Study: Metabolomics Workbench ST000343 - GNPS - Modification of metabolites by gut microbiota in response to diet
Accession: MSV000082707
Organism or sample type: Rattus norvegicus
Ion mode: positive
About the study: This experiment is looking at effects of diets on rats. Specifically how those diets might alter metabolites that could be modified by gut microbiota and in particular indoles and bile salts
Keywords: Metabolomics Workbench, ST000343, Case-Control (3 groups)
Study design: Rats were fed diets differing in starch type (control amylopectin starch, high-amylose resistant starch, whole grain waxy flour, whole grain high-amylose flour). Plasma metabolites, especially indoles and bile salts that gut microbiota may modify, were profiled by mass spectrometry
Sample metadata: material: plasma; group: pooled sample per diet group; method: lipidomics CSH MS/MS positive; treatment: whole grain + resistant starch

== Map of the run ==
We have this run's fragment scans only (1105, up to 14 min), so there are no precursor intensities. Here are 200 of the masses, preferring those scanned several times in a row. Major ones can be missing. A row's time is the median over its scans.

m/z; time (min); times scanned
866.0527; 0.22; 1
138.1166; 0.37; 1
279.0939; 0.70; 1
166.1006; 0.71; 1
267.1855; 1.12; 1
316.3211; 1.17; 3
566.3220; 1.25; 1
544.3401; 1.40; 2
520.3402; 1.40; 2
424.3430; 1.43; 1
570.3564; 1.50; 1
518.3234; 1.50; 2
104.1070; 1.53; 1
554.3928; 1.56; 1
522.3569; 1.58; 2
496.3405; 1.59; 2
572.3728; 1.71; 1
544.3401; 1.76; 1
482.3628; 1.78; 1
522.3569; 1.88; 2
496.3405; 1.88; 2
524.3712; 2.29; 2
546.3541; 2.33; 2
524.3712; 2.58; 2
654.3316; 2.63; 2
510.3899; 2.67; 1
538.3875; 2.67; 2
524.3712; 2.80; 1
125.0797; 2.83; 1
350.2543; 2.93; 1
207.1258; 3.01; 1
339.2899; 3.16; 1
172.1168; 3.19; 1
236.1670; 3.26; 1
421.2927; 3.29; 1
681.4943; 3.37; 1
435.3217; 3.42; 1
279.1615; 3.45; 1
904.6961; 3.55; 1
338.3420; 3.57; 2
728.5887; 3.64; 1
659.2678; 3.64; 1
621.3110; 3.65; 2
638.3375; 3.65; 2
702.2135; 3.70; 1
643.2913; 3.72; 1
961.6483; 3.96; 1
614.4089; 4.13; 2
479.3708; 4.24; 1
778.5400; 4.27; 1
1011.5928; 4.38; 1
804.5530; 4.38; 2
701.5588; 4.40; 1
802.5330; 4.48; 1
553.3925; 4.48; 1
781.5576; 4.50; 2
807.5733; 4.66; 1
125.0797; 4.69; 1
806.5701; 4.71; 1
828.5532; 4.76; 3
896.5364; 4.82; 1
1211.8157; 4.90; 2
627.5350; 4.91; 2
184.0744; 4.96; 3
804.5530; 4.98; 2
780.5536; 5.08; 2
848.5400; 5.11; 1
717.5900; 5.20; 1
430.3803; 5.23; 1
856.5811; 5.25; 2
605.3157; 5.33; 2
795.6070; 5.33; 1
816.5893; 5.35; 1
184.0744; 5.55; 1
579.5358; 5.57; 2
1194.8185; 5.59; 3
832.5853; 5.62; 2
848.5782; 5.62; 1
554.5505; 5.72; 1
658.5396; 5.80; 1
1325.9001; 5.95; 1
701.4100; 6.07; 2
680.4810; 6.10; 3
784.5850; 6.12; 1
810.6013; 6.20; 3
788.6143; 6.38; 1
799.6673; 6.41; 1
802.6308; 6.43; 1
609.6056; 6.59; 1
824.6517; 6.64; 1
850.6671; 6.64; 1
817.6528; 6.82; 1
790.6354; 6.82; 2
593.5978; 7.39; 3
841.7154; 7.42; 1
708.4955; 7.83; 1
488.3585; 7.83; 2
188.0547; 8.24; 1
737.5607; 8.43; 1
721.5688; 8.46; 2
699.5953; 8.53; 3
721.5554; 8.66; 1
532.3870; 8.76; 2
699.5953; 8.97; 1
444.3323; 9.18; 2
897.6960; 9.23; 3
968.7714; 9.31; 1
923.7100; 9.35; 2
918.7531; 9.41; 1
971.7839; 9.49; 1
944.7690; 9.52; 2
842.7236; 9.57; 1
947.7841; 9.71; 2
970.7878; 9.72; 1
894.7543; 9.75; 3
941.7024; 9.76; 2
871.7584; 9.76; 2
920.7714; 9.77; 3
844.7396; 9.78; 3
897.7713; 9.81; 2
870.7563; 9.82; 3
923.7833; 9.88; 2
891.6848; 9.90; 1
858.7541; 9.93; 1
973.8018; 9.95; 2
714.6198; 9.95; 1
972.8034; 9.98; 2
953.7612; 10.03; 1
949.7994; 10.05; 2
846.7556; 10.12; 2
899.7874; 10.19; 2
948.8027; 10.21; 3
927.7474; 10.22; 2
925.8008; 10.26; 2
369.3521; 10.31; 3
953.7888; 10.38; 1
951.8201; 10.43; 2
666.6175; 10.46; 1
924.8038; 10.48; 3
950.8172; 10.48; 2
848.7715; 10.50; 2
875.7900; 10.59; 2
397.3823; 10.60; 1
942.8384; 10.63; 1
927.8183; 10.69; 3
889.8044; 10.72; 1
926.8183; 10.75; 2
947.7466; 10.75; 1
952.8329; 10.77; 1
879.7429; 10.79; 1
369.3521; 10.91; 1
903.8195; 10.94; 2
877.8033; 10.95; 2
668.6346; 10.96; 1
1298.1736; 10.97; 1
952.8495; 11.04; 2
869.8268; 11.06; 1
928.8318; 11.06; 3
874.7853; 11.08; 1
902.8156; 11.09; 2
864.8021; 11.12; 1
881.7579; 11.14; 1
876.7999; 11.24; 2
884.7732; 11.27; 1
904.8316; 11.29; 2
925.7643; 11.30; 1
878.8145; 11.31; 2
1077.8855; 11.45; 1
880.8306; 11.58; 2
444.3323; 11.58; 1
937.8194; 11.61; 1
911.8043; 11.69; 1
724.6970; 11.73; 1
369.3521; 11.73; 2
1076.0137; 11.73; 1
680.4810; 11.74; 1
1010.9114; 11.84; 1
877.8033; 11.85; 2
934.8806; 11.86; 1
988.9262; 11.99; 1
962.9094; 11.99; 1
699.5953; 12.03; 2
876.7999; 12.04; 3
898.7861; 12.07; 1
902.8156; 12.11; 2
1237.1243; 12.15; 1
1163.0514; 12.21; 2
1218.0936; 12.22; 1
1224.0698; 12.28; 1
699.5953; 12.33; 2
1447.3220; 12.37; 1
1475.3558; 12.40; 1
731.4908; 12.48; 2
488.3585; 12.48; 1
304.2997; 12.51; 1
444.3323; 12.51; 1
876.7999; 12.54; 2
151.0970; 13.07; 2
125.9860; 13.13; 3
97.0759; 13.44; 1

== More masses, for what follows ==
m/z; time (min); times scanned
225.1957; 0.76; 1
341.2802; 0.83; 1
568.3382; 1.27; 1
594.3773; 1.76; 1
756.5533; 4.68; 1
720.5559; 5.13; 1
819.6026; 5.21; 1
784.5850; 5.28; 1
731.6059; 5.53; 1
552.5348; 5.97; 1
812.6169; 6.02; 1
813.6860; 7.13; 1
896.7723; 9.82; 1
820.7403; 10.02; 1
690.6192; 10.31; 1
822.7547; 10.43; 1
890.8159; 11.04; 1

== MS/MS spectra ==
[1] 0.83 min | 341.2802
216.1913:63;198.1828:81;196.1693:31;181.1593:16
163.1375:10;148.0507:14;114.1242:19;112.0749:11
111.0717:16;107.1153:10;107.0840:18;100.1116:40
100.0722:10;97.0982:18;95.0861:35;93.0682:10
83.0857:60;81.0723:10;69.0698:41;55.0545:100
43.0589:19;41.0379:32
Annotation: [M+H]+ of C19H36N2O3; a weak lead is CUDA (internal standard), O=C(O)CCCCCCCCCCCNC(=O)NC1CCCCC1 or something close to it. This scan alone may not settle the call.
Assigned peaks: 41.0379 C3H5+ | 55.0545 C4H7+ | 69.0698 C5H9+ | 83.0857 C6H11+ | 95.0861 C7H11+ | 100.1116 C6H14N+ | 112.0749 C6H10NO+ | 148.0507 C9H8O2+• | 196.1693 C12H22NO+

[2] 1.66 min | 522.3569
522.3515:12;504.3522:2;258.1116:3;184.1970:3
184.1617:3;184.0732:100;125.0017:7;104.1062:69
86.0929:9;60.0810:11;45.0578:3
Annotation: LPC 18:1, C26H52NO7P, [M+H]+; lysophosphatidylcholine by its class-specific fragments.
Assigned peaks: 60.0810 C3H10N+ | 104.1062 C5H14NO+ | 184.0732 C5H15NO4P+ | 522.3515 precursor

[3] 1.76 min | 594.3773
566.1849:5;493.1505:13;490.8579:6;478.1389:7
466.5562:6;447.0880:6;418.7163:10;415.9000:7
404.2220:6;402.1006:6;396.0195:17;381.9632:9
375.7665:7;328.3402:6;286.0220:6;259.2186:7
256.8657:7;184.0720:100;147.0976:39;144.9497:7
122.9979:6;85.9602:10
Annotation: A weak lead: PC 21:1;O, C29H56NO9P, [M+H]+.
Assigned peaks: 184.0720 C5H15NO4P+

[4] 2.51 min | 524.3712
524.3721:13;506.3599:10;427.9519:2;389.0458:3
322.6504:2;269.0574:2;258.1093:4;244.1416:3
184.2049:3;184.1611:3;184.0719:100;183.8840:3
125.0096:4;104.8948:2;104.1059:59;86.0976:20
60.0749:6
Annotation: [M+H]+ of LPC 18:0, C26H54NO7P (rule-based lipid annotation).
Assigned peaks: 104.1059 C5H14NO+ | 184.0719 C5H15NO4P+ | 258.1093 C8H21NO6P+ | 506.3599 C26H53NO6P+ | 524.3721 precursor

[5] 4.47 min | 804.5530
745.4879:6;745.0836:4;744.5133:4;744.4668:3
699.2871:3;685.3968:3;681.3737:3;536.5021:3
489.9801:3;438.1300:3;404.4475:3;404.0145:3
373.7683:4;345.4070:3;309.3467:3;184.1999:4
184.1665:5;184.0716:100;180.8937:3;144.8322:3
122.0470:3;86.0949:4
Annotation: PC 38:7, C46H78NO8P, [M+H]+; phosphatidylcholine by its class-specific fragments.

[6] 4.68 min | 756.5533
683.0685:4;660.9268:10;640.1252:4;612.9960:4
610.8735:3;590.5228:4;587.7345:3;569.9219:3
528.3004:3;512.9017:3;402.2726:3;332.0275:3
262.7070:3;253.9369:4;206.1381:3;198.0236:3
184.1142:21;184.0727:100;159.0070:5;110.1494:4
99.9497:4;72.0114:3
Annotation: Fragments are those of a phosphatidylcholine. Mass fits PC 34:3, C42H78NO8P, as [M+H]+.
Assigned peaks: 184.0727 C5H15NO4P+

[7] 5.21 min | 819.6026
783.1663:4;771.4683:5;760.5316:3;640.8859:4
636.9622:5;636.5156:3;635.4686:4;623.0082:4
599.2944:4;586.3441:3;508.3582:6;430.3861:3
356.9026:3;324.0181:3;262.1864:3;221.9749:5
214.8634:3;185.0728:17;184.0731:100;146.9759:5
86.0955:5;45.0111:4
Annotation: A weak lead: SM 42:7;O3, C47H83N2O7P, [M+H]+.
Assigned peaks: 86.0955 C5H12N+ | 184.0731 C5H15NO4P+

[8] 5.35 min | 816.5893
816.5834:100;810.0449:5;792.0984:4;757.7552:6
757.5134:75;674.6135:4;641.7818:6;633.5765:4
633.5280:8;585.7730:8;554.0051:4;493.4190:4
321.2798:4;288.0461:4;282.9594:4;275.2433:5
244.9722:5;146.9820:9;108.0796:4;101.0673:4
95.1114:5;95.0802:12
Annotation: A weak lead: PC O-38:5, C46H84NO7P, [M+Na]+. This scan alone may not settle the call.
Assigned peaks: 108.0796 C7H10N+ | 146.9820 C2H5NaO4P+ | 633.5765 C39H78NaO4+ | 757.5134 C43H75NaO7P+ | 816.5834 precursor

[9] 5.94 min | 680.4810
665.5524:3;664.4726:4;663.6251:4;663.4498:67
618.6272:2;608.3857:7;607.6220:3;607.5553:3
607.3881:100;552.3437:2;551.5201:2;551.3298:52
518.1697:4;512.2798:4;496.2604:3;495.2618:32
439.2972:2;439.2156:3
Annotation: [M+NH4]+ of C42H63O4P; a weak lead is Tris(2,4-di-tert-butylphenyl)phosphate, CC(C)(C)c1ccc(OP(=O)(Oc2ccc(C(C)(C)C)cc2C(C)(C)C)Oc2ccc(C(C)(C)C)cc2C(C)(C)C)c(C(C)(C)C)c1 or something close to it. This scan alone may not settle the call.
Chance of each structure for C42H63O4P [M+NH4]+: 39% Tris(2,4-di-tert-butylphenyl)phosphate, CC(C)(C)c1ccc(OP(=O)(Oc2ccc(C(C)(C)C)cc2C(C)(C)C)Oc2ccc(C(C)(C)C)cc2C(C)(C)C)c(C(C)(C)C)c1 | 61% something else
Assigned peaks: 607.3881 C38H56O4P+ | 608.3857 C37H55NO4P+ | 663.4498 C42H64O4P+

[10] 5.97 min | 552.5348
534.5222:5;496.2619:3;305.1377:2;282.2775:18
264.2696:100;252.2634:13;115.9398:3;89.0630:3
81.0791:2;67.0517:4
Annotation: The fragments point to ceramide: Cer 18:1;O2/17:0, C35H69NO3, [M+H]+.
Assigned peaks: 282.2775 C18H36NO+ | 534.5222 C35H68NO2+

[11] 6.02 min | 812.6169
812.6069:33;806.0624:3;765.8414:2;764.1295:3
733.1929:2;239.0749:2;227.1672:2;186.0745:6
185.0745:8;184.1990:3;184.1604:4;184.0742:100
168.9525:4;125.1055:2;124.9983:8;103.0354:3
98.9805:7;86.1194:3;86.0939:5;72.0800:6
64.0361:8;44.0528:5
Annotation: phosphatidylcholine; PC 38:3; C46H86NO8P; [M+H]+.
Assigned peaks: 72.0800 C4H10N+ | 186.0745 C8H12NO4+ | 812.6069 precursor

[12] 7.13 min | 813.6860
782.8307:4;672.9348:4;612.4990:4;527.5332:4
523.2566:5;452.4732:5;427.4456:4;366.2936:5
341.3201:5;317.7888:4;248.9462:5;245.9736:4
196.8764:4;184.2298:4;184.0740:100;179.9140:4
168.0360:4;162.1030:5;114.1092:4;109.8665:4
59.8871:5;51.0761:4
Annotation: SM 42:2;O2, C47H93N2O6P, [M+H]+; sphingomyelin by its class-specific fragments.
Assigned peaks: 341.3201 C25H41+

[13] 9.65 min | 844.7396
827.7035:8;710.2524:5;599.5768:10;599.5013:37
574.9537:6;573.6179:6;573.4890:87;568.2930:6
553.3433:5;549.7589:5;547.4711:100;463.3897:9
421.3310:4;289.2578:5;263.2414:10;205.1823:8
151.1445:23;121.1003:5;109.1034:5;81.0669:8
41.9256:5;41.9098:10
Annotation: [M+NH4]+ of TG 50:4, C53H94O6 (rule-based lipid annotation).
Assigned peaks: 121.1003 C9H13+ | 421.3310 C26H45O4+ | 547.4711 C35H63O4+ | 599.5013 C39H67O4+ | 599.5768 C41H75O2+

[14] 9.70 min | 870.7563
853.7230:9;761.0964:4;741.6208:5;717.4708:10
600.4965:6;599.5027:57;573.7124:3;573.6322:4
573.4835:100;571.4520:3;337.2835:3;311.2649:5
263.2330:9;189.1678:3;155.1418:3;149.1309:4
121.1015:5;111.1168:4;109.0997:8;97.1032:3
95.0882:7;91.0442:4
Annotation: Level 3: TG 52:5 | C55H96O6 | [M+NH4]+.
Assigned peaks: 111.1168 C8H15+ | 121.1015 C9H13+ | 573.6322 C41H81+ | 599.5027 C39H67O4+ | 600.4965 C38H66NO4+ | 853.7230 C55H97O6+

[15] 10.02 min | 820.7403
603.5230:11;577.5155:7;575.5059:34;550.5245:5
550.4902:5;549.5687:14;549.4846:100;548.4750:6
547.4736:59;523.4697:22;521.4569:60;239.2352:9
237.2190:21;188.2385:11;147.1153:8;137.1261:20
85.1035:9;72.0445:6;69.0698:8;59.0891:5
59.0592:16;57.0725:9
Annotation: triacylglycerol; TG 48:2; C51H94O6; [M+NH4]+.
Assigned peaks: 69.0698 C5H9+ | 72.0445 C3H6NO+ | 521.4569 C33H61O4+ | 523.4697 C33H63O4+ | 549.4846 C35H65O4+ | 577.5155 C37H69O4+

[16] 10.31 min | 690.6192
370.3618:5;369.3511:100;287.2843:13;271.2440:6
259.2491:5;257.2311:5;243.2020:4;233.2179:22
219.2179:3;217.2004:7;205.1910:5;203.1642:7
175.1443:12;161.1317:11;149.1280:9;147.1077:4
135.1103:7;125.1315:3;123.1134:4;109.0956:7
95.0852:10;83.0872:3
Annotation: Level 3: CE 20:4 | C47H76O2 | [M+NH4]+.
Assigned peaks: 95.0852 C7H11+ | 161.1317 C12H17+ | 369.3511 C27H45+

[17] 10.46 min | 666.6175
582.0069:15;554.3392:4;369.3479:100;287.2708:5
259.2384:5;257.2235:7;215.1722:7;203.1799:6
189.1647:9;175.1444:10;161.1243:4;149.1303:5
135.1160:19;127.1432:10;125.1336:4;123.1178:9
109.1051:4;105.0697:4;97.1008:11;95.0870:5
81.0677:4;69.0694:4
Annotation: CE 18:2, C45H76O2, [M+NH4]+; cholesteryl ester by its class-specific fragments.
Assigned peaks: 69.0694 C5H9+ | 97.1008 C7H13+ | 105.0697 C8H9+ | 135.1160 C10H15+

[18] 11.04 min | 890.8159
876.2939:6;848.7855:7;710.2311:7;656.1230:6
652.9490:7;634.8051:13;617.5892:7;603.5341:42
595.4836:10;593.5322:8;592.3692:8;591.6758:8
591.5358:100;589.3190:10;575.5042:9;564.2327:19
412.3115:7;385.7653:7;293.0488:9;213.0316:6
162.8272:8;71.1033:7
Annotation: Level 3: TG 53:2 | C56H104O6 | [M+NH4]+.
Assigned peaks: 603.5341 C39H71O4+

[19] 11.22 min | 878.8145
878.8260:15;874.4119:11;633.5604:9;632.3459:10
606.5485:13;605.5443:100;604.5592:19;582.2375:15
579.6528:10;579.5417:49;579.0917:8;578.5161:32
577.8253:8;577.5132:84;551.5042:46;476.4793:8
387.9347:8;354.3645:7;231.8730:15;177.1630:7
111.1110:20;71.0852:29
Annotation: Level 3: TG 52:1 | C55H104O6 | [M+NH4]+.
Assigned peaks: 71.0852 C5H11+ | 177.1630 C13H21+ | 476.4793 C32H62NO+

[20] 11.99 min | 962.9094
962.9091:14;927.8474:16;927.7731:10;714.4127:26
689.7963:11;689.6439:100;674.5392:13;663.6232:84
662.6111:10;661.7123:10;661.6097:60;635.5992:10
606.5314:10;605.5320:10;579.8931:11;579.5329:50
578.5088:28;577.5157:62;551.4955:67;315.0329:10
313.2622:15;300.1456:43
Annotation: triacylglycerol; TG 58:1; C61H116O6; [M+NH4]+.
Assigned peaks: 577.5157 C37H69O4+ | 579.5329 C37H71O4+ | 661.6097 C43H81O4+ | 689.6439 C45H85O4+ | 962.9091 precursor

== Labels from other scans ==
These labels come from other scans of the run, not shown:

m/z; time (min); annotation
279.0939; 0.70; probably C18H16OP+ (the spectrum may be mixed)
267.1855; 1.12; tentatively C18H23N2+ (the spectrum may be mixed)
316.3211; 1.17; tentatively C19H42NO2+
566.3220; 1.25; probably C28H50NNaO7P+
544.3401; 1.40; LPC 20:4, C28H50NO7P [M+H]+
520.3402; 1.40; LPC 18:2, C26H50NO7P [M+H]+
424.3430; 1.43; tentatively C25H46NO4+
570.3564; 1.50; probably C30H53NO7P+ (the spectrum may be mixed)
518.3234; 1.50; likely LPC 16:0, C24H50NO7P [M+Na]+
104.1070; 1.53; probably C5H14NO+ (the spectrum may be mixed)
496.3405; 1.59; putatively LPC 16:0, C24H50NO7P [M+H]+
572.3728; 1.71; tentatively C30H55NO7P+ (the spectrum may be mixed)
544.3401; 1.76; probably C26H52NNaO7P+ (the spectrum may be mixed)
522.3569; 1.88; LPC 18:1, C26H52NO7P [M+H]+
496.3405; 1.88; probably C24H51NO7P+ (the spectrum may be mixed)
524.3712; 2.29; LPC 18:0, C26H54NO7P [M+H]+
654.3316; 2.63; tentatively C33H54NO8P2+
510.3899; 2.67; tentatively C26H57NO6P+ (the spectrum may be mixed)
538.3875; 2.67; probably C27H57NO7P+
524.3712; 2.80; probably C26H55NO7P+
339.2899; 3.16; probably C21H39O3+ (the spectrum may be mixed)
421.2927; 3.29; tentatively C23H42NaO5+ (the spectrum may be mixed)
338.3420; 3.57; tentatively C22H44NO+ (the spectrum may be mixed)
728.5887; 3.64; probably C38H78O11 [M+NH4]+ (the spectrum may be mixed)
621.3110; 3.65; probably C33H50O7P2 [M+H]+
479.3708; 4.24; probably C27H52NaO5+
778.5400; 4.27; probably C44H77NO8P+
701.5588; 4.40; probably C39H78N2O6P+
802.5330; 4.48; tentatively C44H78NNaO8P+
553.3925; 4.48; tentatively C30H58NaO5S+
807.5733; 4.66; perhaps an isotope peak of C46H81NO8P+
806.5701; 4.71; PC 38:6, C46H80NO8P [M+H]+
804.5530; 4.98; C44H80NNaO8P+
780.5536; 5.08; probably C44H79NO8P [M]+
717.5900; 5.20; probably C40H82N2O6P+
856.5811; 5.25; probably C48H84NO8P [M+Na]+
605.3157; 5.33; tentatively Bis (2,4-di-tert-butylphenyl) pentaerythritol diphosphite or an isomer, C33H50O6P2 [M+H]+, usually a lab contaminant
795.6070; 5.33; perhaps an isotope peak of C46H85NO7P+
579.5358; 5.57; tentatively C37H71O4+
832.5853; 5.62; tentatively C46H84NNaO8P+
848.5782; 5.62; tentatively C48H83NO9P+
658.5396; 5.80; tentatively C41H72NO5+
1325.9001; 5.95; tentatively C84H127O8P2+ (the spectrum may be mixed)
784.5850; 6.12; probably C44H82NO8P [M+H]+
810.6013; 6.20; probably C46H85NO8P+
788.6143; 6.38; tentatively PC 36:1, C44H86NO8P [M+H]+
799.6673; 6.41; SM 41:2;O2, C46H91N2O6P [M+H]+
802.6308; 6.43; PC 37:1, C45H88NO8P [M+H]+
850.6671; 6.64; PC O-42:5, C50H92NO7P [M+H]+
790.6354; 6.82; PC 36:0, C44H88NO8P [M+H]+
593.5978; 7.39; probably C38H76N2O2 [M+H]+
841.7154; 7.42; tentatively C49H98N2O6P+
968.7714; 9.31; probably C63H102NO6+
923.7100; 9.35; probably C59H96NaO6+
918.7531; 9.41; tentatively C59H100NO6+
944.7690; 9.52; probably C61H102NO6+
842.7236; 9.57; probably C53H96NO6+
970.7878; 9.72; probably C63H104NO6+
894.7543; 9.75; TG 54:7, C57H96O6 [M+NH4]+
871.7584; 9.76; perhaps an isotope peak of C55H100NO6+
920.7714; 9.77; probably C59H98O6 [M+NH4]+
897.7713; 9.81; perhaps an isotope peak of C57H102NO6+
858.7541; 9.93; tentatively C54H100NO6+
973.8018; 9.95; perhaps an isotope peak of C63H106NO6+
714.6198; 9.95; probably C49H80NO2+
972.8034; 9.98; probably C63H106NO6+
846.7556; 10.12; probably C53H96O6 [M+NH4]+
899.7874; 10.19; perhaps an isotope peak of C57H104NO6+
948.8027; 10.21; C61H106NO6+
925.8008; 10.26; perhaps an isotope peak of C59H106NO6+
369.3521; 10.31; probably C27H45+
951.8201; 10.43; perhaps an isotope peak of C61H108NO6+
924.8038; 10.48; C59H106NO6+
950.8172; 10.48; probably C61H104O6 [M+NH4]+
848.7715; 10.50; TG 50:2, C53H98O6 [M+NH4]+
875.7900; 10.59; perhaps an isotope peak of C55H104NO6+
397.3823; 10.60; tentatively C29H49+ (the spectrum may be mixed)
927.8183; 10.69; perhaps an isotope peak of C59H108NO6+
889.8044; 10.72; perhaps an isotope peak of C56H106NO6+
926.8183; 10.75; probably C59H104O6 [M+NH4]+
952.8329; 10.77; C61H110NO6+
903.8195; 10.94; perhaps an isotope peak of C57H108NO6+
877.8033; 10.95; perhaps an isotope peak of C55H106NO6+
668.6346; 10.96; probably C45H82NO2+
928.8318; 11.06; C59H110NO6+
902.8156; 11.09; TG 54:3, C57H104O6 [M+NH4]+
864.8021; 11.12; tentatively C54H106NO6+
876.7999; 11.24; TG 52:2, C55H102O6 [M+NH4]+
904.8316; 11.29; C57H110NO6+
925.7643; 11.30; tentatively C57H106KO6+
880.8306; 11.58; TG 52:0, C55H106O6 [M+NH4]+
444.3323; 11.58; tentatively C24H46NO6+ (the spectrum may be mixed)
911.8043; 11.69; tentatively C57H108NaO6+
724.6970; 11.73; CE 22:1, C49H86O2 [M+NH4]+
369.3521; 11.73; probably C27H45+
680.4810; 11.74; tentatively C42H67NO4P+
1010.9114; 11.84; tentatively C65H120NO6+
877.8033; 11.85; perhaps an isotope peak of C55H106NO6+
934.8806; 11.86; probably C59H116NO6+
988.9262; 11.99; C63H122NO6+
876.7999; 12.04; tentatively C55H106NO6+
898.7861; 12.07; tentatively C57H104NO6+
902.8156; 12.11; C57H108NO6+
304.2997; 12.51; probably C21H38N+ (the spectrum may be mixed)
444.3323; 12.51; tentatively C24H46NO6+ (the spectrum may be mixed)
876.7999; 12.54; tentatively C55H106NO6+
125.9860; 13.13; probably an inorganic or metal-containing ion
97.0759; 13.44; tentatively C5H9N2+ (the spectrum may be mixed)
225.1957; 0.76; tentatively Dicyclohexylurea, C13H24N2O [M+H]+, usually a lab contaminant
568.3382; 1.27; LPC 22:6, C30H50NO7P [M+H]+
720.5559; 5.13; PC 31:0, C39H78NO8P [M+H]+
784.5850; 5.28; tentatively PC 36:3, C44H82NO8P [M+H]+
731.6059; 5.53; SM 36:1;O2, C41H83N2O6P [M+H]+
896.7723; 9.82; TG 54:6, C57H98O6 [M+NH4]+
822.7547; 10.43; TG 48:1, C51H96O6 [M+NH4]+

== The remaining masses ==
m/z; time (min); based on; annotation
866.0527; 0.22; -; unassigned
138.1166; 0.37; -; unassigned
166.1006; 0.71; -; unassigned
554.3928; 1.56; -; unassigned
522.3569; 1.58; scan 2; LPC 18:1, C26H52NO7P [M+H]+
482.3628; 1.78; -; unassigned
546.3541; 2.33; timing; probably [M+Na]+ of the molecule that gives 524.3712 (LPC 18:0)
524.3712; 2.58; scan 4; LPC 18:0, C26H54NO7P [M+H]+
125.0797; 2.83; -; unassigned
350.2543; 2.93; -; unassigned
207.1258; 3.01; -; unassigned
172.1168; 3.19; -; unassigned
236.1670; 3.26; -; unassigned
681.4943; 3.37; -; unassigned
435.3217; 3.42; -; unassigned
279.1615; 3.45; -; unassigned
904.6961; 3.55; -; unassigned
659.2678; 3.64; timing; probably [M+K]+ of the molecule that gives 621.3110 (C33H50O7P2)
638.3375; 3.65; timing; probably [M+NH4]+ of the molecule that gives 621.3110 (C33H50O7P2)
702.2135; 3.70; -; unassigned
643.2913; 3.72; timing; probably [M+Na]+ of the molecule that gives 621.3110 (C33H50O7P2)
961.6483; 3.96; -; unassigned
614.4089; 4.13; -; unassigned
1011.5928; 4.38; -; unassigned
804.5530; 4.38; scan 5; PC 38:7, C46H78NO8P [M+H]+
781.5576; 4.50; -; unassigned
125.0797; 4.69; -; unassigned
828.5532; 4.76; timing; probably [M+Na]+ of the molecule that gives 806.5701 (PC 38:6)
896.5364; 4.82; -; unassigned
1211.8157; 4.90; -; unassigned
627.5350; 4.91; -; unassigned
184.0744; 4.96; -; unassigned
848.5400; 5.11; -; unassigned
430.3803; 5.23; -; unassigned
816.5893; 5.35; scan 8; tentatively PC O-38:5, C46H84NO7P [M+Na]+
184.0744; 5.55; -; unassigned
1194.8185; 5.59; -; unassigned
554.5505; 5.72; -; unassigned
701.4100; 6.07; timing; probably [M+K]+ of the molecule that gives 680.4810 (tentatively Tris(2,4-di-tert-butylphenyl)phosphate or an isomer), usually a lab contaminant
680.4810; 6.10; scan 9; tentatively Tris(2,4-di-tert-butylphenyl)phosphate or an isomer, C42H63O4P [M+NH4]+, usually a lab contaminant
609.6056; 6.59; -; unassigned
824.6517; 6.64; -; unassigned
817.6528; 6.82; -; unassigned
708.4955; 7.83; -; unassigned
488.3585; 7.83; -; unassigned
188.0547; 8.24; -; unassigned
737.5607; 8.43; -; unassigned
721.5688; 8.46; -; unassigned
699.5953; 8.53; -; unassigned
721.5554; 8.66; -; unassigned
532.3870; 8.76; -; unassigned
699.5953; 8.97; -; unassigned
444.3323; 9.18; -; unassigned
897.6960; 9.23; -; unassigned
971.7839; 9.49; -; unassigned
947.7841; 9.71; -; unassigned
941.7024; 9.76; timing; probably [M+K]+ of the molecule that gives 920.7714 (C59H98O6)
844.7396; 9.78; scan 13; TG 50:4, C53H94O6 [M+NH4]+
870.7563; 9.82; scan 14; TG 52:5, C55H96O6 [M+NH4]+
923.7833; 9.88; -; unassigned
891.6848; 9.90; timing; probably [M+K]+ of the molecule that gives 870.7563 (TG 52:5)
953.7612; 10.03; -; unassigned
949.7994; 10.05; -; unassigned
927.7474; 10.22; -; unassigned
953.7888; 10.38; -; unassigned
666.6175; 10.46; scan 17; CE 18:2, C45H76O2 [M+NH4]+
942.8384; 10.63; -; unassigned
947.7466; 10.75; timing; probably [M+K]+ of the molecule that gives 926.8183 (C59H104O6)
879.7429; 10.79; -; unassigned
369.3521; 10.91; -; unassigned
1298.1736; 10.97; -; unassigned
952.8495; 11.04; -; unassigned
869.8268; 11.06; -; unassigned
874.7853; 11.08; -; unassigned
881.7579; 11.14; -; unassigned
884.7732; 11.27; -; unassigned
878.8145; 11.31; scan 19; TG 52:1, C55H104O6 [M+NH4]+
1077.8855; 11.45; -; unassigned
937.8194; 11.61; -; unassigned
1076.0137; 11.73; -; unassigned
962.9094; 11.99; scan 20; TG 58:1, C61H116O6 [M+NH4]+
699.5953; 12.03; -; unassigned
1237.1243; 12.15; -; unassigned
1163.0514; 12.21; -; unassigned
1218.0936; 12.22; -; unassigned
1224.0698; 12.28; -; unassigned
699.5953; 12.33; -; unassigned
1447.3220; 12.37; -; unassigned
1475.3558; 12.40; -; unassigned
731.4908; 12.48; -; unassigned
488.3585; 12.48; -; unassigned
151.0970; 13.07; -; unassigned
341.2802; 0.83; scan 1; tentatively CUDA (internal standard) or an isomer, C19H36N2O3 [M+H]+, often an added standard
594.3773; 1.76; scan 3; tentatively PC 21:1;O, C29H56NO9P [M+H]+
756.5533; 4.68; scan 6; PC 34:3, C42H78NO8P [M+H]+
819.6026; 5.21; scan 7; tentatively SM 42:7;O3, C47H83N2O7P [M+H]+
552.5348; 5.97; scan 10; Cer 18:1;O2/17:0, C35H69NO3 [M+H]+
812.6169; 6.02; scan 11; PC 38:3, C46H86NO8P [M+H]+
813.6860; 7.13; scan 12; SM 42:2;O2, C47H93N2O6P [M+H]+
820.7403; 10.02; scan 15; TG 48:2, C51H94O6 [M+NH4]+
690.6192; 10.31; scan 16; CE 20:4, C47H76O2 [M+NH4]+
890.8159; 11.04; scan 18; TG 53:2, C56H104O6 [M+NH4]+

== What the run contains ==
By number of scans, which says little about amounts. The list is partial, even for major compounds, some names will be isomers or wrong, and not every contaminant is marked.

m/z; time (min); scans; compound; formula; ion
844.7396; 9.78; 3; TG 50:4; C53H94O6; [M+NH4]+
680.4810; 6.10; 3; tentatively Tris(2,4-di-tert-butylphenyl)phosphate or an isomer, usually a lab contaminant; C42H63O4P; [M+NH4]+
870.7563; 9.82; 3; TG 52:5; C55H96O6; [M+NH4]+
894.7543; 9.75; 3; TG 54:7; C57H96O6; [M+NH4]+
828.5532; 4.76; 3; PC 38:6; C46H80NO8P; probably [M+Na]+
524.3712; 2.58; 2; LPC 18:0; C26H54NO7P; [M+H]+
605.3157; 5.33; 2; tentatively Bis (2,4-di-tert-butylphenyl) pentaerythritol diphosphite or an isomer, usually a lab contaminant; C33H50O6P2; [M+H]+
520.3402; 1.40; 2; LPC 18:2; C26H50NO7P; [M+H]+
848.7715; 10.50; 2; TG 50:2; C53H98O6; [M+NH4]+
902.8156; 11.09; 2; TG 54:3; C57H104O6; [M+NH4]+
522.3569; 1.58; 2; LPC 18:1; C26H52NO7P; [M+H]+
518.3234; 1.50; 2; likely LPC 16:0; C24H50NO7P; [M+Na]+
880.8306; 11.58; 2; TG 52:0; C55H106O6; [M+NH4]+
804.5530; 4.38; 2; PC 38:7; C46H78NO8P; [M+H]+
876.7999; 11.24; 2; TG 52:2; C55H102O6; [M+NH4]+
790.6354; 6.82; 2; PC 36:0; C44H88NO8P; [M+H]+
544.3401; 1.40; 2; LPC 20:4; C28H50NO7P; [M+H]+
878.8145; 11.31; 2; TG 52:1; C55H104O6; [M+NH4]+
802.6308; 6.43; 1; PC 37:1; C45H88NO8P; [M+H]+
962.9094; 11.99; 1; TG 58:1; C61H116O6; [M+NH4]+
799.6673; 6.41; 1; SM 41:2;O2; C46H91N2O6P; [M+H]+
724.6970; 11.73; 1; CE 22:1; C49H86O2; [M+NH4]+
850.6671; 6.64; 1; PC O-42:5; C50H92NO7P; [M+H]+
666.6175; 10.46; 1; CE 18:2; C45H76O2; [M+NH4]+
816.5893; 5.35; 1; tentatively PC O-38:5; C46H84NO7P; [M+Na]+
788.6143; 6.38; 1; tentatively PC 36:1; C44H86NO8P; [M+H]+
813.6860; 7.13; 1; SM 42:2;O2; C47H93N2O6P; [M+H]+
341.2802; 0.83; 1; tentatively CUDA (internal standard) or an isomer, often an added standard; C19H36N2O3; [M+H]+
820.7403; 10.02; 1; TG 48:2; C51H94O6; [M+NH4]+
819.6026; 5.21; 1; tentatively SM 42:7;O3; C47H83N2O7P; [M+H]+
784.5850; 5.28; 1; tentatively PC 36:3; C44H82NO8P; [M+H]+
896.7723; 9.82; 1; TG 54:6; C57H98O6; [M+NH4]+
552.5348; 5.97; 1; Cer 18:1;O2/17:0; C35H69NO3; [M+H]+
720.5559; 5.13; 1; PC 31:0; C39H78NO8P; [M+H]+
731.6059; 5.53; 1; SM 36:1;O2; C41H83N2O6P; [M+H]+
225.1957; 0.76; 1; tentatively Dicyclohexylurea, usually a lab contaminant; C13H24N2O; [M+H]+
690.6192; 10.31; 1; CE 20:4; C47H76O2; [M+NH4]+
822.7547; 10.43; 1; TG 48:1; C51H96O6; [M+NH4]+
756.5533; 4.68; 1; PC 34:3; C42H78NO8P; [M+H]+
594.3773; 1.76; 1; tentatively PC 21:1;O; C29H56NO9P; [M+H]+
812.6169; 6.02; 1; PC 38:3; C46H86NO8P; [M+H]+
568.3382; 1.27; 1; LPC 22:6; C30H50NO7P; [M+H]+
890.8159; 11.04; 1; TG 53:2; C56H104O6; [M+NH4]+